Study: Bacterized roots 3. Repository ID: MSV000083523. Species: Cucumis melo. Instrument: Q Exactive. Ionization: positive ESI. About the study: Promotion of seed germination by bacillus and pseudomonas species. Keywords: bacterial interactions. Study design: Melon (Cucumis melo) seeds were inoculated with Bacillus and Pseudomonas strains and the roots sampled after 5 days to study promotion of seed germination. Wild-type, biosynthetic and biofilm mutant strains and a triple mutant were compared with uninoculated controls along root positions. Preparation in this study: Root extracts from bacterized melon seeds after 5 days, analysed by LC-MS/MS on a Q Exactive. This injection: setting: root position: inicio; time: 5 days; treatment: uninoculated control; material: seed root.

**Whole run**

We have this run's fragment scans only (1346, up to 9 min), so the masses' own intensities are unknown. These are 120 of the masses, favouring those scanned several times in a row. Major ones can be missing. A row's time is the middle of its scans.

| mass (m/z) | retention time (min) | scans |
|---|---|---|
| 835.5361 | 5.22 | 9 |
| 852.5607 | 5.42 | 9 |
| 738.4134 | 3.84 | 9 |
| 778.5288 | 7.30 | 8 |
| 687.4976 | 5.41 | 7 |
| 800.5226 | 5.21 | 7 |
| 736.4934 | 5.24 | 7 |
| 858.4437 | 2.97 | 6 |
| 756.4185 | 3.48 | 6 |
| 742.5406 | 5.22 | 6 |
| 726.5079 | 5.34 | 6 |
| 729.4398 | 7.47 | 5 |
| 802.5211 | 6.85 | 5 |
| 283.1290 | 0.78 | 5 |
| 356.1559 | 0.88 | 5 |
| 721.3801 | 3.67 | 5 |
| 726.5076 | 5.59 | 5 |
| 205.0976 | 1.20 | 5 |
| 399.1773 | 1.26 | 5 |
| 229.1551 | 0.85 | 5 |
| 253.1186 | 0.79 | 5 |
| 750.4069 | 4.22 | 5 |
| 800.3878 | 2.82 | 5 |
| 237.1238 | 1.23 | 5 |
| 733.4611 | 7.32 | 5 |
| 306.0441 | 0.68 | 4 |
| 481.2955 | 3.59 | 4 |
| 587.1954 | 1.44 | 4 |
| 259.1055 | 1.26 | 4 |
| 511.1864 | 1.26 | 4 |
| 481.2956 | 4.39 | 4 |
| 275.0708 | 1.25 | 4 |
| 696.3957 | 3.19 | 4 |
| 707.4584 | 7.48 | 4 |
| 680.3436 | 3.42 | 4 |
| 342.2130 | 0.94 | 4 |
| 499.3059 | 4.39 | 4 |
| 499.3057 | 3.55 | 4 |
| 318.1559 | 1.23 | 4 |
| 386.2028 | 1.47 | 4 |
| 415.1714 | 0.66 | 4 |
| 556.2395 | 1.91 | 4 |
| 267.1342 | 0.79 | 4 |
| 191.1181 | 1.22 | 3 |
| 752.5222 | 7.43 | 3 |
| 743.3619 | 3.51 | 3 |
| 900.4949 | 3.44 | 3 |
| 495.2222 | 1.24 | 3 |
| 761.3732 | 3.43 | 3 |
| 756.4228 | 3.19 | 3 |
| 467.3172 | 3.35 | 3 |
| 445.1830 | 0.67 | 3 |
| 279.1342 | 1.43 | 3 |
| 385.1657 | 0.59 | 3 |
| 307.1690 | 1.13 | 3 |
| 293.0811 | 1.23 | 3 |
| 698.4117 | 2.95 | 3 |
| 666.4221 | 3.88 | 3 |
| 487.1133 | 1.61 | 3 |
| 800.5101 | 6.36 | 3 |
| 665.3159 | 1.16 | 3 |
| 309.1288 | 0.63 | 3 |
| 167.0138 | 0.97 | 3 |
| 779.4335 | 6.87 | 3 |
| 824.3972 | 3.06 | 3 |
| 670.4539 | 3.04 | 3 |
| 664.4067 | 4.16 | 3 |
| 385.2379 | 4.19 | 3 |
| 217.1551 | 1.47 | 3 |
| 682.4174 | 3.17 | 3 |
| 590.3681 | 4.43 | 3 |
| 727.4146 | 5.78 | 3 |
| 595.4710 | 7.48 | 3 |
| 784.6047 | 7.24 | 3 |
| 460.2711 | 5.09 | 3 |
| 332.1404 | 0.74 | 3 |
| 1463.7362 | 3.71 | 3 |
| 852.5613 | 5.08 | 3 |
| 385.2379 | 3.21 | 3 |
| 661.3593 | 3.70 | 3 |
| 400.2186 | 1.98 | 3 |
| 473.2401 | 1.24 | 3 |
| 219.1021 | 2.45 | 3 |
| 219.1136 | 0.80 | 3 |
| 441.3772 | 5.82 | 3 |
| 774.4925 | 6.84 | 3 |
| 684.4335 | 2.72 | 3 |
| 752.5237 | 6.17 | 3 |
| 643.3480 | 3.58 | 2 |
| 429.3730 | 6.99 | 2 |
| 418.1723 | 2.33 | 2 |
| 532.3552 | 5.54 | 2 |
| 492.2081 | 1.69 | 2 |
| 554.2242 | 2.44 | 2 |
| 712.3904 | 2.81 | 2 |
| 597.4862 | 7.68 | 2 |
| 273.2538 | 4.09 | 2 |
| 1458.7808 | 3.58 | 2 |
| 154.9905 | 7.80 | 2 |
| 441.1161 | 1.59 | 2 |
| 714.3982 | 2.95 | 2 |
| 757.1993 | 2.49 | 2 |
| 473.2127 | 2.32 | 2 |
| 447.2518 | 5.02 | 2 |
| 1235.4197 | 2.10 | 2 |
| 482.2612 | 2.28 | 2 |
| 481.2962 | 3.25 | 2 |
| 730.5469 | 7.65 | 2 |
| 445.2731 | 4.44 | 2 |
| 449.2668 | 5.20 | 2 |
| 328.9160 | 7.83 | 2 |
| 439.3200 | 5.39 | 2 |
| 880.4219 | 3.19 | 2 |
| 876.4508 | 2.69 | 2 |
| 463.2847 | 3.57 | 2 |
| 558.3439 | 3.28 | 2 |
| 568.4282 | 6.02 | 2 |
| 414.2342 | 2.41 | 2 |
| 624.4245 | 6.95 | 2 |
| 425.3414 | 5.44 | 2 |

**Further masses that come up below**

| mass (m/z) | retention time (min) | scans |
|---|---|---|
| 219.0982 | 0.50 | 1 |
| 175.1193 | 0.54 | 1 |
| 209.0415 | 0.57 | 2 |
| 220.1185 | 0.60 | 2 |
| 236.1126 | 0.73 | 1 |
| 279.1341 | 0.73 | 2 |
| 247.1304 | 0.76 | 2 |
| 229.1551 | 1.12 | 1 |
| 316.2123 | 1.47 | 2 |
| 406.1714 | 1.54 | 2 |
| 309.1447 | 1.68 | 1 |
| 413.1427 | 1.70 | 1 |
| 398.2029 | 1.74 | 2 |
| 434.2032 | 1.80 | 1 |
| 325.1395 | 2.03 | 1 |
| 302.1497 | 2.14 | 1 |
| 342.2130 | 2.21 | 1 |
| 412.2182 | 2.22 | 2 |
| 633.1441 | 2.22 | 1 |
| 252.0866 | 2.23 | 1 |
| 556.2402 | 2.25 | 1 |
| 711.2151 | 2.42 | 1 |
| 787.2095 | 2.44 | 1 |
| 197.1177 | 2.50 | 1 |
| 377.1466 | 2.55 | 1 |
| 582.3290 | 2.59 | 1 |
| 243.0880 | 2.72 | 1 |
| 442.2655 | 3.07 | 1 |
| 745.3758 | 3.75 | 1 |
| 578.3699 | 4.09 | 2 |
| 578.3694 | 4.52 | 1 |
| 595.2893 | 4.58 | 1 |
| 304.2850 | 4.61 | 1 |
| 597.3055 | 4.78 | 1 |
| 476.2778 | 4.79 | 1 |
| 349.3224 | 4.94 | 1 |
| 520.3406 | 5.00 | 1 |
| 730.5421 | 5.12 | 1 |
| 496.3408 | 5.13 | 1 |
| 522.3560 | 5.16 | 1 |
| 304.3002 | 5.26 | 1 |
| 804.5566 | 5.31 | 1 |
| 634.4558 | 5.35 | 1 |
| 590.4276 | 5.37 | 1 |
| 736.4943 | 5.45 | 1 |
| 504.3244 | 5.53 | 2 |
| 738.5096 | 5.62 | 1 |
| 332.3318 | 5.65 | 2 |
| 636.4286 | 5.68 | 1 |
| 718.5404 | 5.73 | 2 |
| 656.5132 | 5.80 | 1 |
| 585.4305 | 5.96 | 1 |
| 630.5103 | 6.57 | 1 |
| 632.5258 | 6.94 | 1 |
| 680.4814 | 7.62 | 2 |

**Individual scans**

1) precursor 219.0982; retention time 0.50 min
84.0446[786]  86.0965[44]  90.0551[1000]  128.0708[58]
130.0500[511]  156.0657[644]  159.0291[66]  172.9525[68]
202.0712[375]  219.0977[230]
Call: Neutral formula C8H14N2O5 ([M+H]+); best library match Gamma-Glutamylalanine, SMILES CC(NC(=O)CCC(N)C(=O)O)C(=O)O. Compound class: Carboxylic acids and derivatives.
Fragment ions:
84.0446 C4H6NO+ (C4H9NO4 lost)
90.0551 C3H8NO2+ (C5H7NO3 lost)
128.0708 C6H10NO2+ (C2H5NO3 lost)
130.0500 C5H8NO3+ (C3H7NO2 lost)
156.0657 C7H10NO3+ (CH5NO2 lost)
202.0712 C8H12NO5+ (NH3 lost)
219.0977 C8H15N2O5+ precursor

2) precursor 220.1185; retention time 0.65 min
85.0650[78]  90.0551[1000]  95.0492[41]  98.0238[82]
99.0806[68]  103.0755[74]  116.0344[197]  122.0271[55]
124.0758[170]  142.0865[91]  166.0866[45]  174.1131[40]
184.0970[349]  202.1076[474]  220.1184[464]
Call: [M+H]+, C9H17NO5, CC(C)(CO)C(O)C(=O)NCCC(=O)O, pantothenic acid [level 2]. Class: Organic oxygen compounds / Organooxygen compounds.
Fragment ions:
85.0650 C5H9O+ (C4H9NO4 lost)
90.0551 C3H8NO2+ (C6H10O3 lost)
95.0492 C6H7O+
98.0238 C4H4NO2+
103.0755 C5H11O2+ (*C(O)C(C)(C)CO)
116.0344 C4H6NO3+ (*C(=O)NCCC(=O)O)
124.0758 C7H10NO+
142.0865 C7H12NO2+ (C2H6O3 lost)
166.0866 C9H12NO2+ (3 H2O lost)
174.1131 C8H16NO3+ (CH2O2 lost)
184.0970 C9H14NO3+ (2 H2O lost)
202.1076 C9H16NO4+ (H2O lost)
220.1184 C9H18NO5+ precursor

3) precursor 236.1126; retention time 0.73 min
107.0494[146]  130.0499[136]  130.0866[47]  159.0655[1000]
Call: [M+NH4]+ of C9H14O6, probably triacetin, CC(=O)OCC(COC(C)=O)OC(C)=O.
Candidates for C9H14O6 [M+NH4]+, with the chance of each:
0.89 triacetin, CC(=O)OCC(COC(C)=O)OC(C)=O
0.04 1,1-diacetyloxypropan-2-yl acetate, CC(=O)OC(C)C(OC(C)=O)OC(C)=O
0.07 none of these
Fragment ions:
107.0494 C7H7O+
159.0655 C7H11O4+ (C2H7NO2 lost)

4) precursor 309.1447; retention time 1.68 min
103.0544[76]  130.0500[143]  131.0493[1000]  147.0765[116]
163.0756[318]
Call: Level 2: C15H20N2O5 | [M+H]+ | COc1cc(C=CCNC(CCC(N)=O)C(=O)O)ccc1O.
Fragment ions:
103.0544 C8H7+
130.0500 C5H8NO3+ (*C(CCC(N)=O)C(=O)O)
131.0493 C9H7O+ (C6H14N2O4 lost)
147.0765 C5H11N2O3+ (*NC(CCC(N)=O)C(=O)O)
163.0756 C10H11O2+ (*CC=Cc1ccc(O)c(OC)c1)

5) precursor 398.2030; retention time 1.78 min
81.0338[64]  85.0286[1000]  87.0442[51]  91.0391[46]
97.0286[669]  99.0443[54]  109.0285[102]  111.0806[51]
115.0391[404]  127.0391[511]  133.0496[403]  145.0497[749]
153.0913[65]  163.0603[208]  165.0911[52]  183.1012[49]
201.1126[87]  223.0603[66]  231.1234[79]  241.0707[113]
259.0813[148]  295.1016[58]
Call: [M+NH4]+ of C16H28O10; a weak lead is C=C(C)CCOC1OC(COC2OCC(O)C(O)C2O)C(O)C(O)C1O or something close to it. Class: Fatty Acyls.
Candidates for C16H28O10 [M+NH4]+, with the chance of each:
0.08 C=C(C)CCOC1OC(COC2OCC(O)C(O)C2O)C(O)C(O)C1O
0.05 C=C(C)CCOC1OC(COC2OC(CO)C(O)C2O)C(O)C(O)C1O
0.05 CCC=CCOC1OC(COC2OCC(O)C(O)C2O)C(O)C(O)C1O
0.82 none of these
Fragment ions:
81.0338 C5H5O+
85.0286 C4H5O2+
87.0442 C4H7O2+
91.0391 C3H7O3+
97.0286 C5H5O2+
99.0443 C5H7O2+
109.0285 C6H5O2+
111.0806 C7H11O+
115.0391 C5H7O3+
127.0391 C6H7O3+
133.0496 C5H9O4+
145.0497 C6H9O4+
153.0913 C9H13O2+
163.0603 C6H11O5+
165.0911 C10H13O2+
183.1012 C10H15O3+
201.1126 C10H17O4+ (C6H15NO6 lost)
231.1234 C11H19O5+ (C5H13NO5 lost)
295.1016 C11H19O9+ (C5H13NO lost)

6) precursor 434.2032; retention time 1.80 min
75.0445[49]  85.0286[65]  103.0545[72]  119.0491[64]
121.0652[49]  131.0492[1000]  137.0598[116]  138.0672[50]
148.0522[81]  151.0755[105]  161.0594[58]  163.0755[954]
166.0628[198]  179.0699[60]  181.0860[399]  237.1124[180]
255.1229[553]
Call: [M+NH4]+ of C19H28O10; a weak lead is COc1cc(C=CCO)ccc1OC(CO)COC1OC(CO)C(O)C(O)C1O or something close to it.
Candidates for C19H28O10 [M+NH4]+, with the chance of each:
0.28 COc1cc(C=CCO)ccc1OC(CO)COC1OC(CO)C(O)C(O)C1O
0.13 COc1cc(C=CCOC(CO)COC2OC(CO)C(O)C(O)C2O)ccc1O
0.59 none of these
Fragment ions:
75.0445 C3H7O2+
85.0286 C4H5O2+
103.0545 C8H7+
119.0491 C8H7O+
121.0652 C8H9O+
131.0492 C9H7O+
137.0598 C8H9O2+
151.0755 C9H11O2+
161.0594 C10H9O2+
163.0755 C10H11O2+
166.0628 C9H10O3+•
179.0699 C10H11O3+
181.0860 C10H13O3+
237.1124 C13H17O4+ (C6H15NO6 lost)
255.1229 C13H19O5+ (C6H13NO5 lost)

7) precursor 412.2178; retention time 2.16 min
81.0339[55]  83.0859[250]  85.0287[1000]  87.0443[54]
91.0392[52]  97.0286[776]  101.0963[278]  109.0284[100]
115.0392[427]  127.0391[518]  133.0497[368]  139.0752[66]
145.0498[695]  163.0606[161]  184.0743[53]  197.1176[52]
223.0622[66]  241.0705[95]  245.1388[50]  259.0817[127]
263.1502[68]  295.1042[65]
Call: Neutral formula C17H30O10 ([M+NH4]+); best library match 3-Hexenylvicianoside, SMILES CCC=CCCOC1OC(COC2OCC(O)C(O)C2O)C(O)C(O)C1O. Regioisomers cannot be ruled out by MS2. Compound class: Fatty Acyls.
Fragment ions:
83.0859 C6H11+
85.0287 C4H5O2+
91.0392 C3H7O3+
97.0286 C5H5O2+
101.0963 C6H13O+
109.0284 C6H5O2+
115.0392 C5H7O3+
127.0391 C6H7O3+
133.0497 C5H9O4+
139.0752 C8H11O2+
145.0498 C6H9O4+
163.0606 C6H11O5+
197.1176 C11H17O3+
245.1388 C12H21O5+ (C5H13NO5 lost)
263.1502 C12H23O6+ (C5H11NO4 lost)

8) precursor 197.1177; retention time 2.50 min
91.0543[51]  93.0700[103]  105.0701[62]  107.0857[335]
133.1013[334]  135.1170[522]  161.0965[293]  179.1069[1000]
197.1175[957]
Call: Level 2: Loliolide | C11H16O3 | [M+H]+ | CC1(C)CC(O)CC2(C)OC(=O)C=C12. Compound class: Organoheterocyclic compounds / Benzofurans.
Fragment ions:
91.0543 C7H7+ (C4H10O3 lost)
93.0700 C7H9+ (C4H8O3 lost)
105.0701 C8H9+ (C3H8O3 lost)
107.0857 C8H11+ (C3H6O3 lost)
133.1013 C10H13+ (CH2O2 + H2O lost)
135.1170 C10H15+ (CH2O3 lost)
161.0965 C11H13O+ (2 H2O lost)
179.1069 C11H15O2+ (H2O lost)
197.1175 C11H17O3+ precursor

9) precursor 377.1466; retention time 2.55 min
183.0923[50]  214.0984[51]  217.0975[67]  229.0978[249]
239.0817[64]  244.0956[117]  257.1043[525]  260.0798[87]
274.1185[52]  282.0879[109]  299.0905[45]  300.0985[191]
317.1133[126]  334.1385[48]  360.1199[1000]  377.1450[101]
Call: [M+H]+ of C17H20N4O6, probably Riboflavin, Cc1cc2nc3c(=O)[nH]c(=O)nc-3n(CC(O)C(O)C(O)CO)c2cc1C. Class: Pteridines and derivatives.
Candidates for C17H20N4O6 [M+H]+, with the chance of each:
0.83 Riboflavin, Cc1cc2nc3c(=O)[nH]c(=O)nc-3n(CC(O)C(O)C(O)CO)c2cc1C
0.17 none of these
Fragment ions:
183.0923 C12H11N2+ (C5H10N2O6 lost)
214.0984 C12H12N3O+ (C5H9NO5 lost)
217.0975 C12H13N2O2+ (C5H8N2O4 lost)
229.0978 C13H13N2O2+ (C4H8N2O4 lost)
239.0817 C14H11N2O2+ (C3H10N2O4 lost)
244.0956 C12H12N4O2+•
257.1043 C13H13N4O2+ (*Cn1c2nc(=O)[nH]c(=O)c-2nc2cc(C)c(C)cc21)
274.1185 C14H16N3O3+ (C3H5NO3 lost)
282.0879 C15H12N3O3+
300.0985 C15H14N3O4+ (C2H7NO2 lost)
317.1133 C16H17N2O5+ (CH4N2O lost)
360.1199 C17H18N3O6+ (NH3 lost)
377.1450 C17H21N4O6+ precursor

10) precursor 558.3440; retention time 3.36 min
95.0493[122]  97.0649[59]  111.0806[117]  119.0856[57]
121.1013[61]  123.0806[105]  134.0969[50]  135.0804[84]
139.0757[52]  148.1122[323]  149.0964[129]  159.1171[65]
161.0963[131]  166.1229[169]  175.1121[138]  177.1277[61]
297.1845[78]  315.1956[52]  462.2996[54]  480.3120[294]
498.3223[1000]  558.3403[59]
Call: [M+H]+ of C32H47NO7, probably CC(=O)OC(C)(C)C=CC(=O)C(C)(O)C1C(O)CC2(C)C3CC=C4C(CC(N)C(=O)C4(C)C)C3(C)C(=O)CC12C. Class: Steroids and steroid derivatives.
Candidates for C32H47NO7 [M+H]+, with the chance of each:
0.71 CC(=O)OC(C)(C)C=CC(=O)C(C)(O)C1C(O)CC2(C)C3CC=C4C(CC(N)C(=O)C4(C)C)C3(C)C(=O)CC12C
0.29 none of these
Fragment ions:
95.0493 C6H7O+
97.0649 C6H9O+
111.0806 C7H11O+
119.0856 C9H11+
123.0806 C8H11O+
134.0969 C9H12N+
135.0804 C9H11O+
139.0757 C8H11O2+
148.1122 C10H14N+
149.0964 C10H13O+
159.1171 C12H15+
161.0963 C11H13O+
166.1229 C10H16NO+
175.1121 C12H15O+
177.1277 C12H17O+
297.1845 C20H25O2+
315.1956 C20H27O3+
462.2996 C30H40NO3+
480.3120 C30H42NO4+ (C2H6O3 lost)
498.3223 C30H44NO5+ (C2H4O2 lost)
558.3403 C32H48NO7+ precursor

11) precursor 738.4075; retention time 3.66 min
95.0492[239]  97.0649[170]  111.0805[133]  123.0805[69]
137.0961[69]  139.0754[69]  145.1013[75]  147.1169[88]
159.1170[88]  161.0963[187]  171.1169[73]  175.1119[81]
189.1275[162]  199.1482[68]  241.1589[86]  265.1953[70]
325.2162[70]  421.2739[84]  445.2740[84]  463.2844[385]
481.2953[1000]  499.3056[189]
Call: Putatively Cucurbitacin B 2-O-beta-D-glucoside (C38H56O13, [M+NH4]+): CC(=O)OC(C)(C)C=CC(=O)C(C)(O)C1C(O)CC2(C)C3CC=C4C(CC(OC5OC(CO)C(O)C(O)C5O)C(=O)C4(C)C)C3(C)C(=O)CC12C Regioisomers cannot be ruled out by MS2. (Lipids and lipid-like molecules > Steroids and steroid derivatives).
Fragment ions:
95.0492 C6H7O+
97.0649 C6H9O+
111.0805 C7H11O+
123.0805 C8H11O+
137.0961 C9H13O+
139.0754 C8H11O2+
145.1013 C11H13+
147.1169 C11H15+
159.1170 C12H15+
161.0963 C11H13O+
171.1169 C13H15+
175.1119 C12H15O+
189.1275 C13H17O+
199.1482 C15H19+
241.1589 C17H21O+
265.1953 C20H25+
325.2162 C22H29O2+
421.2739 C28H37O3+
481.2953 C30H41O5+

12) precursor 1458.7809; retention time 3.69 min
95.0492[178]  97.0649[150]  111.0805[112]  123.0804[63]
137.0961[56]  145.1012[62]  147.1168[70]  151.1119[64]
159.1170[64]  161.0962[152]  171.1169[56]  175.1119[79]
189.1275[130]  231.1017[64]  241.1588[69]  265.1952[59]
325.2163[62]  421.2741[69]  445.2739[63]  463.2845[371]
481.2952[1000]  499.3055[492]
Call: [2M+NH4]+ of C38H56O13; a weak lead is Cucurbitacin B 2-O-beta-D-glucoside, CC(=O)OC(C)(C)C=CC(=O)C(C)(O)C1C(O)CC2(C)C3CC=C4C(CC(OC5OC(CO)C(O)C(O)C5O)C(=O)C4(C)C)C3(C)C(=O)CC12C or something close to it. Class: Steroids and steroid derivatives. This ion alone may not settle the call.
Fragment ions:
95.0492 C6H7O+
97.0649 C6H9O+
111.0805 C7H11O+
123.0804 C8H11O+
137.0961 C9H13O+
145.1012 C11H13+
147.1168 C11H15+
151.1119 C10H15O+
159.1170 C12H15+
161.0962 C11H13O+
171.1169 C13H15+
175.1119 C12H15O+
189.1275 C13H17O+
231.1017 C14H15O3+
241.1588 C17H21O+
265.1952 C20H25+
325.2163 C22H29O2+
421.2741 C28H37O3+
445.2739 C30H37O3+
463.2845 C30H39O4+
481.2952 C30H41O5+
499.3055 C30H43O6+

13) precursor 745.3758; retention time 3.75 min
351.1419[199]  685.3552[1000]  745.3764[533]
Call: Likely Arvenin II, CC(=O)OC(C)(C)CCC(=O)C(C)(O)C1C(O)CC2(C)C3CC=C4C(CC(OC5OC(CO)C(O)C(O)C5O)C(=O)C4(C)C)C3(C)C(=O)CC12C or a close isomer (C38H58O13, [M+Na]+). Class: Steroids and steroid derivatives.
Candidates for C38H58O13 [M+Na]+, with the chance of each:
0.45 Arvenin II, CC(=O)OC(C)(C)CCC(=O)C(C)(O)C1C(O)CC2(C)C3CC=C4C(CC(OC5OC(CO)C(O)C(O)C5O)C(=O)C4(C)C)C3(C)C(=O)CC12C
0.55 none of these
Fragment ions:
351.1419 C16H24NaO7+
685.3552 C36H54NaO11+ (C2H4O2 lost)
745.3764 C38H58NaO13+ precursor

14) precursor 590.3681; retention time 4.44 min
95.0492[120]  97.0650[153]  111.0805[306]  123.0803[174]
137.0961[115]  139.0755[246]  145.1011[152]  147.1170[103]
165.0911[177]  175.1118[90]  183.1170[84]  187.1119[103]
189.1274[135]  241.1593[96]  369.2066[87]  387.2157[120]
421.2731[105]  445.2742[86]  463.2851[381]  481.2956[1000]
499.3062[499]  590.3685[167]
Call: Tentatively CCC(=O)OC(C)(C)C=CC(=O)C(C)(O)C1C(O)CC2(C)C3CC=C4C(CC(O)C(=O)C4(C)C)C3(C)C(=O)CC12C (C33H48O8, [M+NH4]+). Class: Steroids and steroid derivatives.
Candidates for C33H48O8 [M+NH4]+, with the chance of each:
0.62 CCC(=O)OC(C)(C)C=CC(=O)C(C)(O)C1C(O)CC2(C)C3CC=C4C(CC(O)C(=O)C4(C)C)C3(C)C(=O)CC12C
0.38 none of these
Fragment ions:
95.0492 C6H7O+
97.0650 C6H9O+
111.0805 C7H11O+
123.0803 C8H11O+
137.0961 C9H13O+
139.0755 C8H11O2+
145.1011 C11H13+
147.1170 C11H15+
165.0911 C10H13O2+
175.1118 C12H15O+
183.1170 C14H15+
187.1119 C13H15O+
189.1274 C13H17O+
241.1593 C17H21O+
369.2066 C23H29O4+
387.2157 C23H31O5+
445.2742 C30H37O3+
463.2851 C30H39O4+
481.2956 C30H41O5+
499.3062 C30H43O6+ (C3H9NO2 lost)
590.3685 C33H52NO8+ precursor

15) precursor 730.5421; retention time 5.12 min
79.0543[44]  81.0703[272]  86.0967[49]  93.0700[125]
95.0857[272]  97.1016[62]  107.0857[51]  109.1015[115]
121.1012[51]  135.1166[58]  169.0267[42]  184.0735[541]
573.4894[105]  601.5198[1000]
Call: Level 3: PC 32:2 | C40H76NO8P | [M+H]+. Only the total of carbons and double bonds is known.
Fragment ions:
79.0543 C6H7+
81.0703 C6H9+
86.0967 C5H12N+
93.0700 C7H9+
95.0857 C7H11+
97.1016 C7H13+
107.0857 C8H11+
109.1015 C8H13+
135.1166 C10H15+
169.0267 C4H10O5P+
184.0735 C5H15NO4P+
573.4894 C37H65O4+
601.5198 C39H69O4+

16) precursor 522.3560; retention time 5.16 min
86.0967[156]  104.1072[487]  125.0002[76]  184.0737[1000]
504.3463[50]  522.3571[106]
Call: Lipid: LPC 18:1 (C26H52NO7P, [M+H]+).
Fragment ions:
86.0967 C5H12N+
104.1072 C5H14NO+
125.0002 C2H6O4P+
184.0737 C5H15NO4P+
504.3463 C26H51NO6P+ (H2O lost)
522.3571 C26H53NO7P+ precursor

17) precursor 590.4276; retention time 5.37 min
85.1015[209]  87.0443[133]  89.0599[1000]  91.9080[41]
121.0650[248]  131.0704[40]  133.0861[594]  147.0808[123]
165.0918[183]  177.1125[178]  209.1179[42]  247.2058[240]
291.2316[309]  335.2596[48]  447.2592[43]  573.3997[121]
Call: [M+NH4]+ of C31H56O9; a weak lead is CCCCCCCCCc1ccc(OCCOCCOCCOCCOCCOCCOCCOCCO)cc1 or something close to it. Class: Phenol ethers.
Candidates for C31H56O9 [M+NH4]+, with the chance of each:
0.30 CCCCCCCCCc1ccc(OCCOCCOCCOCCOCCOCCOCCOCCO)cc1
0.20 CCCCCCC(C)(C)c1ccc(OCCOCCOCCOCCOCCOCCOCCOCCO)cc1
0.50 none of these
Fragment ions:
85.1015 C6H13+
87.0443 C4H7O2+
121.0650 C8H9O+
131.0704 C6H11O3+
147.0808 C10H11O+
165.0918 C10H13O2+
209.1179 C12H17O3+
247.2058 C17H27O+
291.2316 C19H31O2+
447.2592 C22H39O9+ (C9H21N lost)
573.3997 C31H57O9+ (NH3 lost)

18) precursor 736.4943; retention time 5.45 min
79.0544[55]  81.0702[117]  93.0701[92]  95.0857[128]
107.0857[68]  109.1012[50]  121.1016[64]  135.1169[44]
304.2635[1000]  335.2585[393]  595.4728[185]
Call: [M+H]+ of C41H70NO8P; a weak lead is LNAPE 36:6|LNAPE 18:3/N-18:3, CCC=CCC=CCC=CCCCCCCCC(=O)NCCOP(=O)(O)OCC(O)COC(=O)CCCCCCCC=CCC=CCC=CCC or something close to it. Class: Glycerophospholipids.
Fragment ions:
79.0544 C6H7+
81.0702 C6H9+
93.0701 C7H9+
95.0857 C7H11+
107.0857 C8H11+
109.1012 C8H13+
135.1169 C10H15+
304.2635 C20H34NO+
335.2585 C21H35O3+
595.4728 C39H63O4+ (C2H8NO4P lost)

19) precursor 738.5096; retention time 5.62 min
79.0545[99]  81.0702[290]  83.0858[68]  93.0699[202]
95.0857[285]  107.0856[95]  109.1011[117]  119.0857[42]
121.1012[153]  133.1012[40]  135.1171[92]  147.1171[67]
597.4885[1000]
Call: phosphatidylethanolamine; PE 36:5; C41H72NO8P; [M+H]+.
Fragment ions:
79.0545 C6H7+
81.0702 C6H9+
83.0858 C6H11+
93.0699 C7H9+
95.0857 C7H11+
107.0856 C8H11+
109.1011 C8H13+
119.0857 C9H11+
133.1012 C10H13+
135.1171 C10H15+
147.1171 C11H15+
597.4885 C39H65O4+ (C2H8NO4P lost)

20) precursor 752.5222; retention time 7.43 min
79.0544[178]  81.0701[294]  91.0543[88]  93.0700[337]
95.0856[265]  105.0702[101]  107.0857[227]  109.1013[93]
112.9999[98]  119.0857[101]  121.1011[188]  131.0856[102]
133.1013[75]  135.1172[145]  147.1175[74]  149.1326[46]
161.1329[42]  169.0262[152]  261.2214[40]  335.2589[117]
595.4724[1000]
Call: [M+NH4]+ of C42H71O8P; a weak lead is CCC=CCC=CCC=CCC=CCCCCC(=O)OC(COC(=O)CCCCCCCC=CCC=CCCCCCC)COP(=O)(O)OCC or something close to it.
Fragment ions:
79.0544 C6H7+
81.0701 C6H9+
91.0543 C7H7+
93.0700 C7H9+
95.0856 C7H11+
105.0702 C8H9+
107.0857 C8H11+
109.1013 C8H13+
112.9999 CH6O4P+
119.0857 C9H11+
131.0856 C10H11+
133.1013 C10H13+
135.1172 C10H15+
147.1175 C11H15+
149.1326 C11H17+
161.1329 C12H17+
169.0262 C4H10O5P+
261.2214 C18H29O+
335.2589 C21H35O3+

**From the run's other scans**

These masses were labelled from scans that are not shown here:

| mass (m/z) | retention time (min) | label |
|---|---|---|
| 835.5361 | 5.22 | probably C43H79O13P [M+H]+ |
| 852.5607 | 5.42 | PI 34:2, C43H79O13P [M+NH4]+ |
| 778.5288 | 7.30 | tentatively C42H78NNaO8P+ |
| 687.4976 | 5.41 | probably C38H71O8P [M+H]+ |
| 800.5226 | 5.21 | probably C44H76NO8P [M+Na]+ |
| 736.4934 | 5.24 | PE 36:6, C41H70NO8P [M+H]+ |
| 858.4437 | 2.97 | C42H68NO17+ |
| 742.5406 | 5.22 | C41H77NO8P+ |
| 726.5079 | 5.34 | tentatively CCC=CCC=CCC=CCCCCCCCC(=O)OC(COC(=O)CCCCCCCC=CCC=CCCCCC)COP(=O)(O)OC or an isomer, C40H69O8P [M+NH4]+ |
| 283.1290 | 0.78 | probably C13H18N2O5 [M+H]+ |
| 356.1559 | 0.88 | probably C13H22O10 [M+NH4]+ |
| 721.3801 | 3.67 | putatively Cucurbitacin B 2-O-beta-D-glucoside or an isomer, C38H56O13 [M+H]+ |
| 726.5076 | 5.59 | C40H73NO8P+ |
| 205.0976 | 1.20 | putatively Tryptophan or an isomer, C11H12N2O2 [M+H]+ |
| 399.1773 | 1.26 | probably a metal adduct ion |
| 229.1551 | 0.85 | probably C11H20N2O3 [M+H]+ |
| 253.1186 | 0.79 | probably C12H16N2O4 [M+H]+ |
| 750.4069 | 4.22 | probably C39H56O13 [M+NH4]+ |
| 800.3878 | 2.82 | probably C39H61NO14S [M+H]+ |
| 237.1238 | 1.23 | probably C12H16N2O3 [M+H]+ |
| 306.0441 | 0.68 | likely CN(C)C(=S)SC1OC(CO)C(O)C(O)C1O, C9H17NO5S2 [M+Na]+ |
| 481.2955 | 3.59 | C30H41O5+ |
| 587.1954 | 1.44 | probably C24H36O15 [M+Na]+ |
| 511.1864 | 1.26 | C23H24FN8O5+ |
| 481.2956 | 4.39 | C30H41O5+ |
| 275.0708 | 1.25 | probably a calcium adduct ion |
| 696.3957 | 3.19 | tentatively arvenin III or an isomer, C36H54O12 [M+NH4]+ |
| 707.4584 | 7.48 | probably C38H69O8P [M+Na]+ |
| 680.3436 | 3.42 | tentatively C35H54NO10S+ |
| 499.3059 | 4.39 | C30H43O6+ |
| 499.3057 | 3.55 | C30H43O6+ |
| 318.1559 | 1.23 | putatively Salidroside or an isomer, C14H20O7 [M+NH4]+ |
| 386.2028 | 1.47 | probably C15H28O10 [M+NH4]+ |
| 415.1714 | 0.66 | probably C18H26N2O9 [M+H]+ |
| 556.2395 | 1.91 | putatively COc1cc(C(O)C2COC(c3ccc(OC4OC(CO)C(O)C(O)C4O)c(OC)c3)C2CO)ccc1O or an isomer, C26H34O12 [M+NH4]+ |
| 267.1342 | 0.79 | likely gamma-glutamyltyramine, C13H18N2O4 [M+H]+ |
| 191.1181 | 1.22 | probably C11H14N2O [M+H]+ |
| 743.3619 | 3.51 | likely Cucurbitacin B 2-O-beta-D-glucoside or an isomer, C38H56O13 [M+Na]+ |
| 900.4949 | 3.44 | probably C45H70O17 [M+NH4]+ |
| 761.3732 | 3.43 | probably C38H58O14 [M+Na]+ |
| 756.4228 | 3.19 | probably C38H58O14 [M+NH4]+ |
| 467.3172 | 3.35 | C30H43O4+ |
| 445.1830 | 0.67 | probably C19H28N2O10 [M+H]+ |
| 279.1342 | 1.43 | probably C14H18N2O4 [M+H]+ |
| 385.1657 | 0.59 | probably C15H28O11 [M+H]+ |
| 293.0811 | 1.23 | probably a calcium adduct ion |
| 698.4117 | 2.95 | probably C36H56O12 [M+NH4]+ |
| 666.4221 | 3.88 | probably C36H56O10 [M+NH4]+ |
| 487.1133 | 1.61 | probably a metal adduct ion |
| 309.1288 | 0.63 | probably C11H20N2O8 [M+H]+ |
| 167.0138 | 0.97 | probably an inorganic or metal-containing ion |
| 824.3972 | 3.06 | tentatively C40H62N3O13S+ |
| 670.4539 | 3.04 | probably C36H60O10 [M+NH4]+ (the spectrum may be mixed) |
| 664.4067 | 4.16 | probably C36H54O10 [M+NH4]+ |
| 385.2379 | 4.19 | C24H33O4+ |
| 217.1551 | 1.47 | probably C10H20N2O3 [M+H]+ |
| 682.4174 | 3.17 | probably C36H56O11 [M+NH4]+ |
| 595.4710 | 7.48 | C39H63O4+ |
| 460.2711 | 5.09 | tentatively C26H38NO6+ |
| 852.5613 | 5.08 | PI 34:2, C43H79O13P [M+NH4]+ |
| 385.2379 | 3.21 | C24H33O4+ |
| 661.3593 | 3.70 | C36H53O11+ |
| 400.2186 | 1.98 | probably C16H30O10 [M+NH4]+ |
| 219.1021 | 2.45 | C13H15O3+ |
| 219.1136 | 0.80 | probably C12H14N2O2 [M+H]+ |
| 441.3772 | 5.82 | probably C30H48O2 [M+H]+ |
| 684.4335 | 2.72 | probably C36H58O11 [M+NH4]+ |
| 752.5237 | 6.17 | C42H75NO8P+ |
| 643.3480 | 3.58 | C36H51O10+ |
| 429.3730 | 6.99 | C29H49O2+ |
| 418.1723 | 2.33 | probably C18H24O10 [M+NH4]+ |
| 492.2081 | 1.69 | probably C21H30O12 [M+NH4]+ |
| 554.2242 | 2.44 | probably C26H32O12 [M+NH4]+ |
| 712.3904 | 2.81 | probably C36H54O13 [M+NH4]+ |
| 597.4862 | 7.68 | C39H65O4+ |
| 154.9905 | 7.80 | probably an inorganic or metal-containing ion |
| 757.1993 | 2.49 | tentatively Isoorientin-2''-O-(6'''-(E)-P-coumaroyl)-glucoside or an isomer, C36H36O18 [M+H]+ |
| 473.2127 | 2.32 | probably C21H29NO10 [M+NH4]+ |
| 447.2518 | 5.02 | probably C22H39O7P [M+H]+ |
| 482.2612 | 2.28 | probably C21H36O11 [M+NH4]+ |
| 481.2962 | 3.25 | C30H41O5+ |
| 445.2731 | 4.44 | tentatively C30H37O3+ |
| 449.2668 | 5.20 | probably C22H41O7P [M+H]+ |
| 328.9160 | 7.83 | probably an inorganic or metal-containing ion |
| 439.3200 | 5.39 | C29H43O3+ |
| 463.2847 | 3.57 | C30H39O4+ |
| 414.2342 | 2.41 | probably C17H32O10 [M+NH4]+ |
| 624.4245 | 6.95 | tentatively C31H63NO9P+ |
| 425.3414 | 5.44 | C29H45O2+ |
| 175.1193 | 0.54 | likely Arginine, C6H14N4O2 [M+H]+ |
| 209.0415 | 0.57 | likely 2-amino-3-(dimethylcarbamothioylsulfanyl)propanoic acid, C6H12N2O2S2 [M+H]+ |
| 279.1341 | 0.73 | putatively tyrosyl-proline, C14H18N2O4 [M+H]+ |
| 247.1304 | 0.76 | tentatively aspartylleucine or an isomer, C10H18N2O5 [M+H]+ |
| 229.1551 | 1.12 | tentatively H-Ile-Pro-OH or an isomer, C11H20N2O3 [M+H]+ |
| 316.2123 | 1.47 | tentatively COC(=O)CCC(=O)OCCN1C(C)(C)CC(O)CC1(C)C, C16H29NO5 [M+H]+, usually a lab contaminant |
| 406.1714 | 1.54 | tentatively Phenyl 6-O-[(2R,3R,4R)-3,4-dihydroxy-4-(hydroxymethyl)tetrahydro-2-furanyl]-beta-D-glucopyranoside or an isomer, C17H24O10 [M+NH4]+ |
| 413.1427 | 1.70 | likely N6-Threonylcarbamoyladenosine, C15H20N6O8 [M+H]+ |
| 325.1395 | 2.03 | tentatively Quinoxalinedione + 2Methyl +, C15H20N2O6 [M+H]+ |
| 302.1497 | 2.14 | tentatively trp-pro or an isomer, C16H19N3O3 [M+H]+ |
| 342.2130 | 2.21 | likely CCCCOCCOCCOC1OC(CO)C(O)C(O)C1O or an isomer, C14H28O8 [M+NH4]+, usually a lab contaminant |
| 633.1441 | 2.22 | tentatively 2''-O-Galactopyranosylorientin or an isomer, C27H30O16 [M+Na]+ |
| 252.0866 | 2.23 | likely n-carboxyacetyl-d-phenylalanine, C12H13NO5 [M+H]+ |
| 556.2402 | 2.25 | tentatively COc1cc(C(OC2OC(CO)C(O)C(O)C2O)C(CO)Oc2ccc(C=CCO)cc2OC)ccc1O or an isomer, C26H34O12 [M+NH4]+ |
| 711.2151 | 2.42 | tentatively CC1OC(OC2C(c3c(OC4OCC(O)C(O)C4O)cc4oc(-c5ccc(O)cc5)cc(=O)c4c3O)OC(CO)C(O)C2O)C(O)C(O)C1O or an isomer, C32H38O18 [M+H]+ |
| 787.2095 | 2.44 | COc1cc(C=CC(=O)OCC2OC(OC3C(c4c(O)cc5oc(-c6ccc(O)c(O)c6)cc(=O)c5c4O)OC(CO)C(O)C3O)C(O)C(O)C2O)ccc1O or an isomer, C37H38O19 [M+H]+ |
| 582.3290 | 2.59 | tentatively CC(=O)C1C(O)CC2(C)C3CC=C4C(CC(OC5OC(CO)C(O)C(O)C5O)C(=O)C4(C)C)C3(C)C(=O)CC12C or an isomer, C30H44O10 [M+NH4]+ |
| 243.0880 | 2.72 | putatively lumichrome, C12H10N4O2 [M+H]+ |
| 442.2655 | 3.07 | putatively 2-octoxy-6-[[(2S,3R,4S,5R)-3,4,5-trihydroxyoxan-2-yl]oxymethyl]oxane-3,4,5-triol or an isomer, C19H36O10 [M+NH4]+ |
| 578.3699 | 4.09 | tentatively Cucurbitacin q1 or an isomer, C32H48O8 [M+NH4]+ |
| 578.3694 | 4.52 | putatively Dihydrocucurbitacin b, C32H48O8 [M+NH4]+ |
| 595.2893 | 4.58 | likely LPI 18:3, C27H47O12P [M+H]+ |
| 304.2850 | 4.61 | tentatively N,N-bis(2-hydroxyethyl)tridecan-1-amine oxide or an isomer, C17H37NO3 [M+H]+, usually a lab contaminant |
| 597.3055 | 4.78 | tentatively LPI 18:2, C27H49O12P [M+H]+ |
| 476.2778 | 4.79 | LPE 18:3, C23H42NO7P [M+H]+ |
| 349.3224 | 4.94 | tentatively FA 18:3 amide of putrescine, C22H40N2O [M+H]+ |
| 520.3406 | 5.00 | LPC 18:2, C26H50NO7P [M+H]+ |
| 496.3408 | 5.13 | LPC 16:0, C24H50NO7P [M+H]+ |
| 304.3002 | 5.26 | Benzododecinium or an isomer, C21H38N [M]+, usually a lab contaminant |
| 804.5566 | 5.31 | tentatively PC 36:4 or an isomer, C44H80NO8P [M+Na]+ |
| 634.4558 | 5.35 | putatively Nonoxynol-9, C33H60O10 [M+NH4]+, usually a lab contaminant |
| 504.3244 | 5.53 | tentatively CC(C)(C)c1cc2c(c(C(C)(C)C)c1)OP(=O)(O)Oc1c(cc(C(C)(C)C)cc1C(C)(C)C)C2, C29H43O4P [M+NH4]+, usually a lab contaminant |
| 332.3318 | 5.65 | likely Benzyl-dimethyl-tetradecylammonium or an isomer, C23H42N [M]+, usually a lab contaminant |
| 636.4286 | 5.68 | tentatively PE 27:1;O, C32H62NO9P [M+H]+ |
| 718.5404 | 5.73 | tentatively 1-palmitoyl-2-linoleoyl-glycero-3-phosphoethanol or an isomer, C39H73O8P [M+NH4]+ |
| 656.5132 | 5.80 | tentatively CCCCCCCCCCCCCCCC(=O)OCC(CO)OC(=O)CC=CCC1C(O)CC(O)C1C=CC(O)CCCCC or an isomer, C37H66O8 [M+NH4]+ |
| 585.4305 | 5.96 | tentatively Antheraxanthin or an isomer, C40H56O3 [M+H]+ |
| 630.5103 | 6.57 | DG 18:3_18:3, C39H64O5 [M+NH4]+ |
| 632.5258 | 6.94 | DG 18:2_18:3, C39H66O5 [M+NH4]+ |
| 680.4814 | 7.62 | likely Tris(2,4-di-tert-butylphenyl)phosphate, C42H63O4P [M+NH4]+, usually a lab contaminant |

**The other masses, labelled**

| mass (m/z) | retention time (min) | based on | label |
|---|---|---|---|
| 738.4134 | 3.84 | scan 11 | putatively Cucurbitacin B 2-O-beta-D-glucoside or an isomer, C38H56O13 [M+NH4]+ |
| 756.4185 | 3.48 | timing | probably [M+NH4]+ of the molecule that gives 761.3732 (C38H58O14) |
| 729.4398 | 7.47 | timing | probably [M+2Na-H]+ of the molecule that gives 707.4584 (C38H69O8P) |
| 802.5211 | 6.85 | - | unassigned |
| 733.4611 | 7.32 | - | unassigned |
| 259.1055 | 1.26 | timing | probably [M+Na]+ of the molecule that gives 237.1238 (C12H16N2O3) |
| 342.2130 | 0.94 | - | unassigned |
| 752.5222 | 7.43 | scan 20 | tentatively CCC=CCC=CCC=CCC=CCCCCC(=O)OC(COC(=O)CCCCCCCC=CCC=CCCCCCC)COP(=O)(O)OCC or an isomer, C42H71O8P [M+NH4]+ |
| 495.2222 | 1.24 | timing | probably [2M+Na]+ of the molecule that gives 237.1238 (C12H16N2O3) |
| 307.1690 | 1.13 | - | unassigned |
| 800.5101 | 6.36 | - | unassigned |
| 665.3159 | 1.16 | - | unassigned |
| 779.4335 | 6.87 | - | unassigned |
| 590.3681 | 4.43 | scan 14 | tentatively CCC(=O)OC(C)(C)C=CC(=O)C(C)(O)C1C(O)CC2(C)C3CC=C4C(CC(O)C(=O)C4(C)C)C3(C)C(=O)CC12C, C33H48O8 [M+NH4]+ |
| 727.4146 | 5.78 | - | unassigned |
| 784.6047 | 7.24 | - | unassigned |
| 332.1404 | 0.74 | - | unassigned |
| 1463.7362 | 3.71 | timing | probably [2M+Na]+ of the molecule that gives 721.3801 (putatively Cucurbitacin B 2-O-beta-D-glucoside or an isomer) |
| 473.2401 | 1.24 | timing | probably [2M+H]+ of the molecule that gives 237.1238 (C12H16N2O3) |
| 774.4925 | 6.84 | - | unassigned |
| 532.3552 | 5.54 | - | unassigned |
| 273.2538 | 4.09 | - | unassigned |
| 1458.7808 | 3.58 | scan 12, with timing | probably [2M+NH4]+ of the molecule that gives 721.3801 (putatively Cucurbitacin B 2-O-beta-D-glucoside or an isomer) |
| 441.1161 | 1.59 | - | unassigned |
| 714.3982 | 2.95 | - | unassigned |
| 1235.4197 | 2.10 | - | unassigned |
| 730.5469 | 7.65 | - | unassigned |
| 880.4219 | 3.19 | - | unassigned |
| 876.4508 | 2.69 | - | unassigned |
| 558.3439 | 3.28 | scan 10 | likely CC(=O)OC(C)(C)C=CC(=O)C(C)(O)C1C(O)CC2(C)C3CC=C4C(CC(N)C(=O)C4(C)C)C3(C)C(=O)CC12C, C32H47NO7 [M+H]+ |
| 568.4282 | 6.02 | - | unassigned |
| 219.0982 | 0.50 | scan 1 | putatively Gamma-Glutamylalanine, C8H14N2O5 [M+H]+ |
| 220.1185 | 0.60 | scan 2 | putatively pantothenic acid, C9H17NO5 [M+H]+ |
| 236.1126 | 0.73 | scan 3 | likely triacetin, C9H14O6 [M+NH4]+ |
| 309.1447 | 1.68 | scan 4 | putatively COc1cc(C=CCNC(CCC(N)=O)C(=O)O)ccc1O, C15H20N2O5 [M+H]+ |
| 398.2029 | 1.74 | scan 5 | tentatively C=C(C)CCOC1OC(COC2OCC(O)C(O)C2O)C(O)C(O)C1O or an isomer, C16H28O10 [M+NH4]+ |
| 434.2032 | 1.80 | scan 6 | tentatively COc1cc(C=CCO)ccc1OC(CO)COC1OC(CO)C(O)C(O)C1O or an isomer, C19H28O10 [M+NH4]+ |
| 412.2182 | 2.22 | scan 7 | putatively 3-Hexenylvicianoside or an isomer, C17H30O10 [M+NH4]+ |
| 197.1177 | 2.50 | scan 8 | putatively Loliolide, C11H16O3 [M+H]+ |
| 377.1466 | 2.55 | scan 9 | likely Riboflavin, C17H20N4O6 [M+H]+ |
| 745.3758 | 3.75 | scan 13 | likely Arvenin II or an isomer, C38H58O13 [M+Na]+ |
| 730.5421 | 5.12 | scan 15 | PC 32:2, C40H76NO8P [M+H]+ |
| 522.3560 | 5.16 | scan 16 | LPC 18:1, C26H52NO7P [M+H]+ |
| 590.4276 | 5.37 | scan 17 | tentatively CCCCCCCCCc1ccc(OCCOCCOCCOCCOCCOCCOCCOCCO)cc1 or an isomer, C31H56O9 [M+NH4]+, usually a lab contaminant |
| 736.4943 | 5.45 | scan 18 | tentatively LNAPE 36:6|LNAPE 18:3/N-18:3 or an isomer, C41H70NO8P [M+H]+ |
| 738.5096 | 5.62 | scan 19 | PE 36:5, C41H72NO8P [M+H]+ |

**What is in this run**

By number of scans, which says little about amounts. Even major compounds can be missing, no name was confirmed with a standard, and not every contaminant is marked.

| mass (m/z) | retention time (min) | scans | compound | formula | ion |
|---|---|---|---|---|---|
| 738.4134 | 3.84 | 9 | putatively Cucurbitacin B 2-O-beta-D-glucoside or an isomer | C38H56O13 | [M+NH4]+ |
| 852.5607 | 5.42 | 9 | PI 34:2 | C43H79O13P | [M+NH4]+ |
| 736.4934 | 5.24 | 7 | PE 36:6 | C41H70NO8P | [M+H]+ |
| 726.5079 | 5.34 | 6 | tentatively CCC=CCC=CCC=CCCCCCCCC(=O)OC(COC(=O)CCCCCCCC=CCC=CCCCCC)COP(=O)(O)OC or an isomer | C40H69O8P | [M+NH4]+ |
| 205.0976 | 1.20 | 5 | putatively Tryptophan or an isomer | C11H12N2O2 | [M+H]+ |
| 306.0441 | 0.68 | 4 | likely CN(C)C(=S)SC1OC(CO)C(O)C(O)C1O | C9H17NO5S2 | [M+Na]+ |
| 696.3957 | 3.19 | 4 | tentatively arvenin III or an isomer | C36H54O12 | [M+NH4]+ |
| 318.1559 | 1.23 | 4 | putatively Salidroside or an isomer | C14H20O7 | [M+NH4]+ |
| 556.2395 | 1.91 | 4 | putatively COc1cc(C(O)C2COC(c3ccc(OC4OC(CO)C(O)C(O)C4O)c(OC)c3)C2CO)ccc1O or an isomer | C26H34O12 | [M+NH4]+ |
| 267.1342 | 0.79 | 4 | likely gamma-glutamyltyramine | C13H18N2O4 | [M+H]+ |
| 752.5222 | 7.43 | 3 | tentatively CCC=CCC=CCC=CCC=CCCCCC(=O)OC(COC(=O)CCCCCCCC=CCC=CCCCCCC)COP(=O)(O)OCC or an isomer | C42H71O8P | [M+NH4]+ |
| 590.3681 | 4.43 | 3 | tentatively CCC(=O)OC(C)(C)C=CC(=O)C(C)(O)C1C(O)CC2(C)C3CC=C4C(CC(O)C(=O)C4(C)C)C3(C)C(=O)CC12C | C33H48O8 | [M+NH4]+ |
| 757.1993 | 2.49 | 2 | tentatively Isoorientin-2''-O-(6'''-(E)-P-coumaroyl)-glucoside or an isomer | C36H36O18 | [M+H]+ |
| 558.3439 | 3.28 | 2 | likely CC(=O)OC(C)(C)C=CC(=O)C(C)(O)C1C(O)CC2(C)C3CC=C4C(CC(N)C(=O)C4(C)C)C3(C)C(=O)CC12C | C32H47NO7 | [M+H]+ |
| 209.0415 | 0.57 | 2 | likely 2-amino-3-(dimethylcarbamothioylsulfanyl)propanoic acid | C6H12N2O2S2 | [M+H]+ |
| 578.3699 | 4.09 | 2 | tentatively Cucurbitacin q1 or an isomer | C32H48O8 | [M+NH4]+ |
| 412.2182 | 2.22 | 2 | putatively 3-Hexenylvicianoside or an isomer | C17H30O10 | [M+NH4]+ |
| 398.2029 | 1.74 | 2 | tentatively C=C(C)CCOC1OC(COC2OCC(O)C(O)C2O)C(O)C(O)C1O or an isomer | C16H28O10 | [M+NH4]+ |
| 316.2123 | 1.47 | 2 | tentatively COC(=O)CCC(=O)OCCN1C(C)(C)CC(O)CC1(C)C, usually a lab contaminant | C16H29NO5 | [M+H]+ |
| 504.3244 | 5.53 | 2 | tentatively CC(C)(C)c1cc2c(c(C(C)(C)C)c1)OP(=O)(O)Oc1c(cc(C(C)(C)C)cc1C(C)(C)C)C2, usually a lab contaminant | C29H43O4P | [M+NH4]+ |
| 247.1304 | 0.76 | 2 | tentatively aspartylleucine or an isomer | C10H18N2O5 | [M+H]+ |
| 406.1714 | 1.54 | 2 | tentatively Phenyl 6-O-[(2R,3R,4R)-3,4-dihydroxy-4-(hydroxymethyl)tetrahydro-2-furanyl]-beta-D-glucopyranoside or an isomer | C17H24O10 | [M+NH4]+ |
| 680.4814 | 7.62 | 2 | likely Tris(2,4-di-tert-butylphenyl)phosphate, usually a lab contaminant | C42H63O4P | [M+NH4]+ |
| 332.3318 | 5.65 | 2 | likely Benzyl-dimethyl-tetradecylammonium or an isomer, usually a lab contaminant | C23H42N | [M]+ |
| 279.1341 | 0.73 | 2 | putatively tyrosyl-proline | C14H18N2O4 | [M+H]+ |
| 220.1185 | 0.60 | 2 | putatively pantothenic acid | C9H17NO5 | [M+H]+ |
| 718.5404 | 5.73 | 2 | tentatively 1-palmitoyl-2-linoleoyl-glycero-3-phosphoethanol or an isomer | C39H73O8P | [M+NH4]+ |
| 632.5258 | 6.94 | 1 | DG 18:2_18:3 | C39H66O5 | [M+NH4]+ |
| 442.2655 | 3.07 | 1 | putatively 2-octoxy-6-[[(2S,3R,4S,5R)-3,4,5-trihydroxyoxan-2-yl]oxymethyl]oxane-3,4,5-triol or an isomer | C19H36O10 | [M+NH4]+ |
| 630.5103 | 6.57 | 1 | DG 18:3_18:3 | C39H64O5 | [M+NH4]+ |
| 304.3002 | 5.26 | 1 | Benzododecinium or an isomer, usually a lab contaminant | C21H38N | [M]+ |
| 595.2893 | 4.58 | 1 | likely LPI 18:3 | C27H47O12P | [M+H]+ |
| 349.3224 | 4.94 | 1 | tentatively FA 18:3 amide of putrescine | C22H40N2O | [M+H]+ |
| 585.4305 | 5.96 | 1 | tentatively Antheraxanthin or an isomer | C40H56O3 | [M+H]+ |
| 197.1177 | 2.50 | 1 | putatively Loliolide | C11H16O3 | [M+H]+ |
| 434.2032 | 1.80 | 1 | tentatively COc1cc(C=CCO)ccc1OC(CO)COC1OC(CO)C(O)C(O)C1O or an isomer | C19H28O10 | [M+NH4]+ |
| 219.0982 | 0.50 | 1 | putatively Gamma-Glutamylalanine | C8H14N2O5 | [M+H]+ |
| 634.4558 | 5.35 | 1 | putatively Nonoxynol-9, usually a lab contaminant | C33H60O10 | [M+NH4]+ |
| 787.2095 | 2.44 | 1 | COc1cc(C=CC(=O)OCC2OC(OC3C(c4c(O)cc5oc(-c6ccc(O)c(O)c6)cc(=O)c5c4O)OC(CO)C(O)C3O)C(O)C(O)C2O)ccc1O or an isomer | C37H38O19 | [M+H]+ |
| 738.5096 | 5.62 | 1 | PE 36:5 | C41H72NO8P | [M+H]+ |
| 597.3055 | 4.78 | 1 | tentatively LPI 18:2 | C27H49O12P | [M+H]+ |
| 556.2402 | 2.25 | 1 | tentatively COc1cc(C(OC2OC(CO)C(O)C(O)C2O)C(CO)Oc2ccc(C=CCO)cc2OC)ccc1O or an isomer | C26H34O12 | [M+NH4]+ |
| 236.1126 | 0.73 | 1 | likely triacetin | C9H14O6 | [M+NH4]+ |
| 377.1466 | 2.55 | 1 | likely Riboflavin | C17H20N4O6 | [M+H]+ |
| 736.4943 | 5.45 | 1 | tentatively LNAPE 36:6|LNAPE 18:3/N-18:3 or an isomer | C41H70NO8P | [M+H]+ |
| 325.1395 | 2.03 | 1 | tentatively Quinoxalinedione + 2Methyl + | C15H20N2O6 | [M+H]+ |
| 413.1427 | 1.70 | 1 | likely N6-Threonylcarbamoyladenosine | C15H20N6O8 | [M+H]+ |
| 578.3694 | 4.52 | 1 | putatively Dihydrocucurbitacin b | C32H48O8 | [M+NH4]+ |
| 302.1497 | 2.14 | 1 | tentatively trp-pro or an isomer | C16H19N3O3 | [M+H]+ |
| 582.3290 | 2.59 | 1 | tentatively CC(=O)C1C(O)CC2(C)C3CC=C4C(CC(OC5OC(CO)C(O)C(O)C5O)C(=O)C4(C)C)C3(C)C(=O)CC12C or an isomer | C30H44O10 | [M+NH4]+ |
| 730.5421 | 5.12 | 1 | PC 32:2 | C40H76NO8P | [M+H]+ |
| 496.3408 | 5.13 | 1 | LPC 16:0 | C24H50NO7P | [M+H]+ |
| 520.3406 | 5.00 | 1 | LPC 18:2 | C26H50NO7P | [M+H]+ |
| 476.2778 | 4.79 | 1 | LPE 18:3 | C23H42NO7P | [M+H]+ |
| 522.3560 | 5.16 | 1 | LPC 18:1 | C26H52NO7P | [M+H]+ |
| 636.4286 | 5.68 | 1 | tentatively PE 27:1;O | C32H62NO9P | [M+H]+ |
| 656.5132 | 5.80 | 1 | tentatively CCCCCCCCCCCCCCCC(=O)OCC(CO)OC(=O)CC=CCC1C(O)CC(O)C1C=CC(O)CCCCC or an isomer | C37H66O8 | [M+NH4]+ |
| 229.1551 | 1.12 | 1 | tentatively H-Ile-Pro-OH or an isomer | C11H20N2O3 | [M+H]+ |
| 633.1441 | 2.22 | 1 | tentatively 2''-O-Galactopyranosylorientin or an isomer | C27H30O16 | [M+Na]+ |
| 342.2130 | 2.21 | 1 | likely CCCCOCCOCCOC1OC(CO)C(O)C(O)C1O or an isomer, usually a lab contaminant | C14H28O8 | [M+NH4]+ |
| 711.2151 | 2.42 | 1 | tentatively CC1OC(OC2C(c3c(OC4OCC(O)C(O)C4O)cc4oc(-c5ccc(O)cc5)cc(=O)c4c3O)OC(CO)C(O)C2O)C(O)C(O)C1O or an isomer | C32H38O18 | [M+H]+ |
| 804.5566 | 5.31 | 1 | tentatively PC 36:4 or an isomer | C44H80NO8P | [M+Na]+ |
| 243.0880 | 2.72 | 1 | putatively lumichrome | C12H10N4O2 | [M+H]+ |
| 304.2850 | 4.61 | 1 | tentatively N,N-bis(2-hydroxyethyl)tridecan-1-amine oxide or an isomer, usually a lab contaminant | C17H37NO3 | [M+H]+ |
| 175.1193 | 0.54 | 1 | likely Arginine | C6H14N4O2 | [M+H]+ |
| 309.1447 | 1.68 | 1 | putatively COc1cc(C=CCNC(CCC(N)=O)C(=O)O)ccc1O | C15H20N2O5 | [M+H]+ |
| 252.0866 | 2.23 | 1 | likely n-carboxyacetyl-d-phenylalanine | C12H13NO5 | [M+H]+ |
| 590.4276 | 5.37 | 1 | tentatively CCCCCCCCCc1ccc(OCCOCCOCCOCCOCCOCCOCCOCCO)cc1 or an isomer, usually a lab contaminant | C31H56O9 | [M+NH4]+ |
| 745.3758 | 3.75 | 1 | likely Arvenin II or an isomer | C38H58O13 | [M+Na]+ |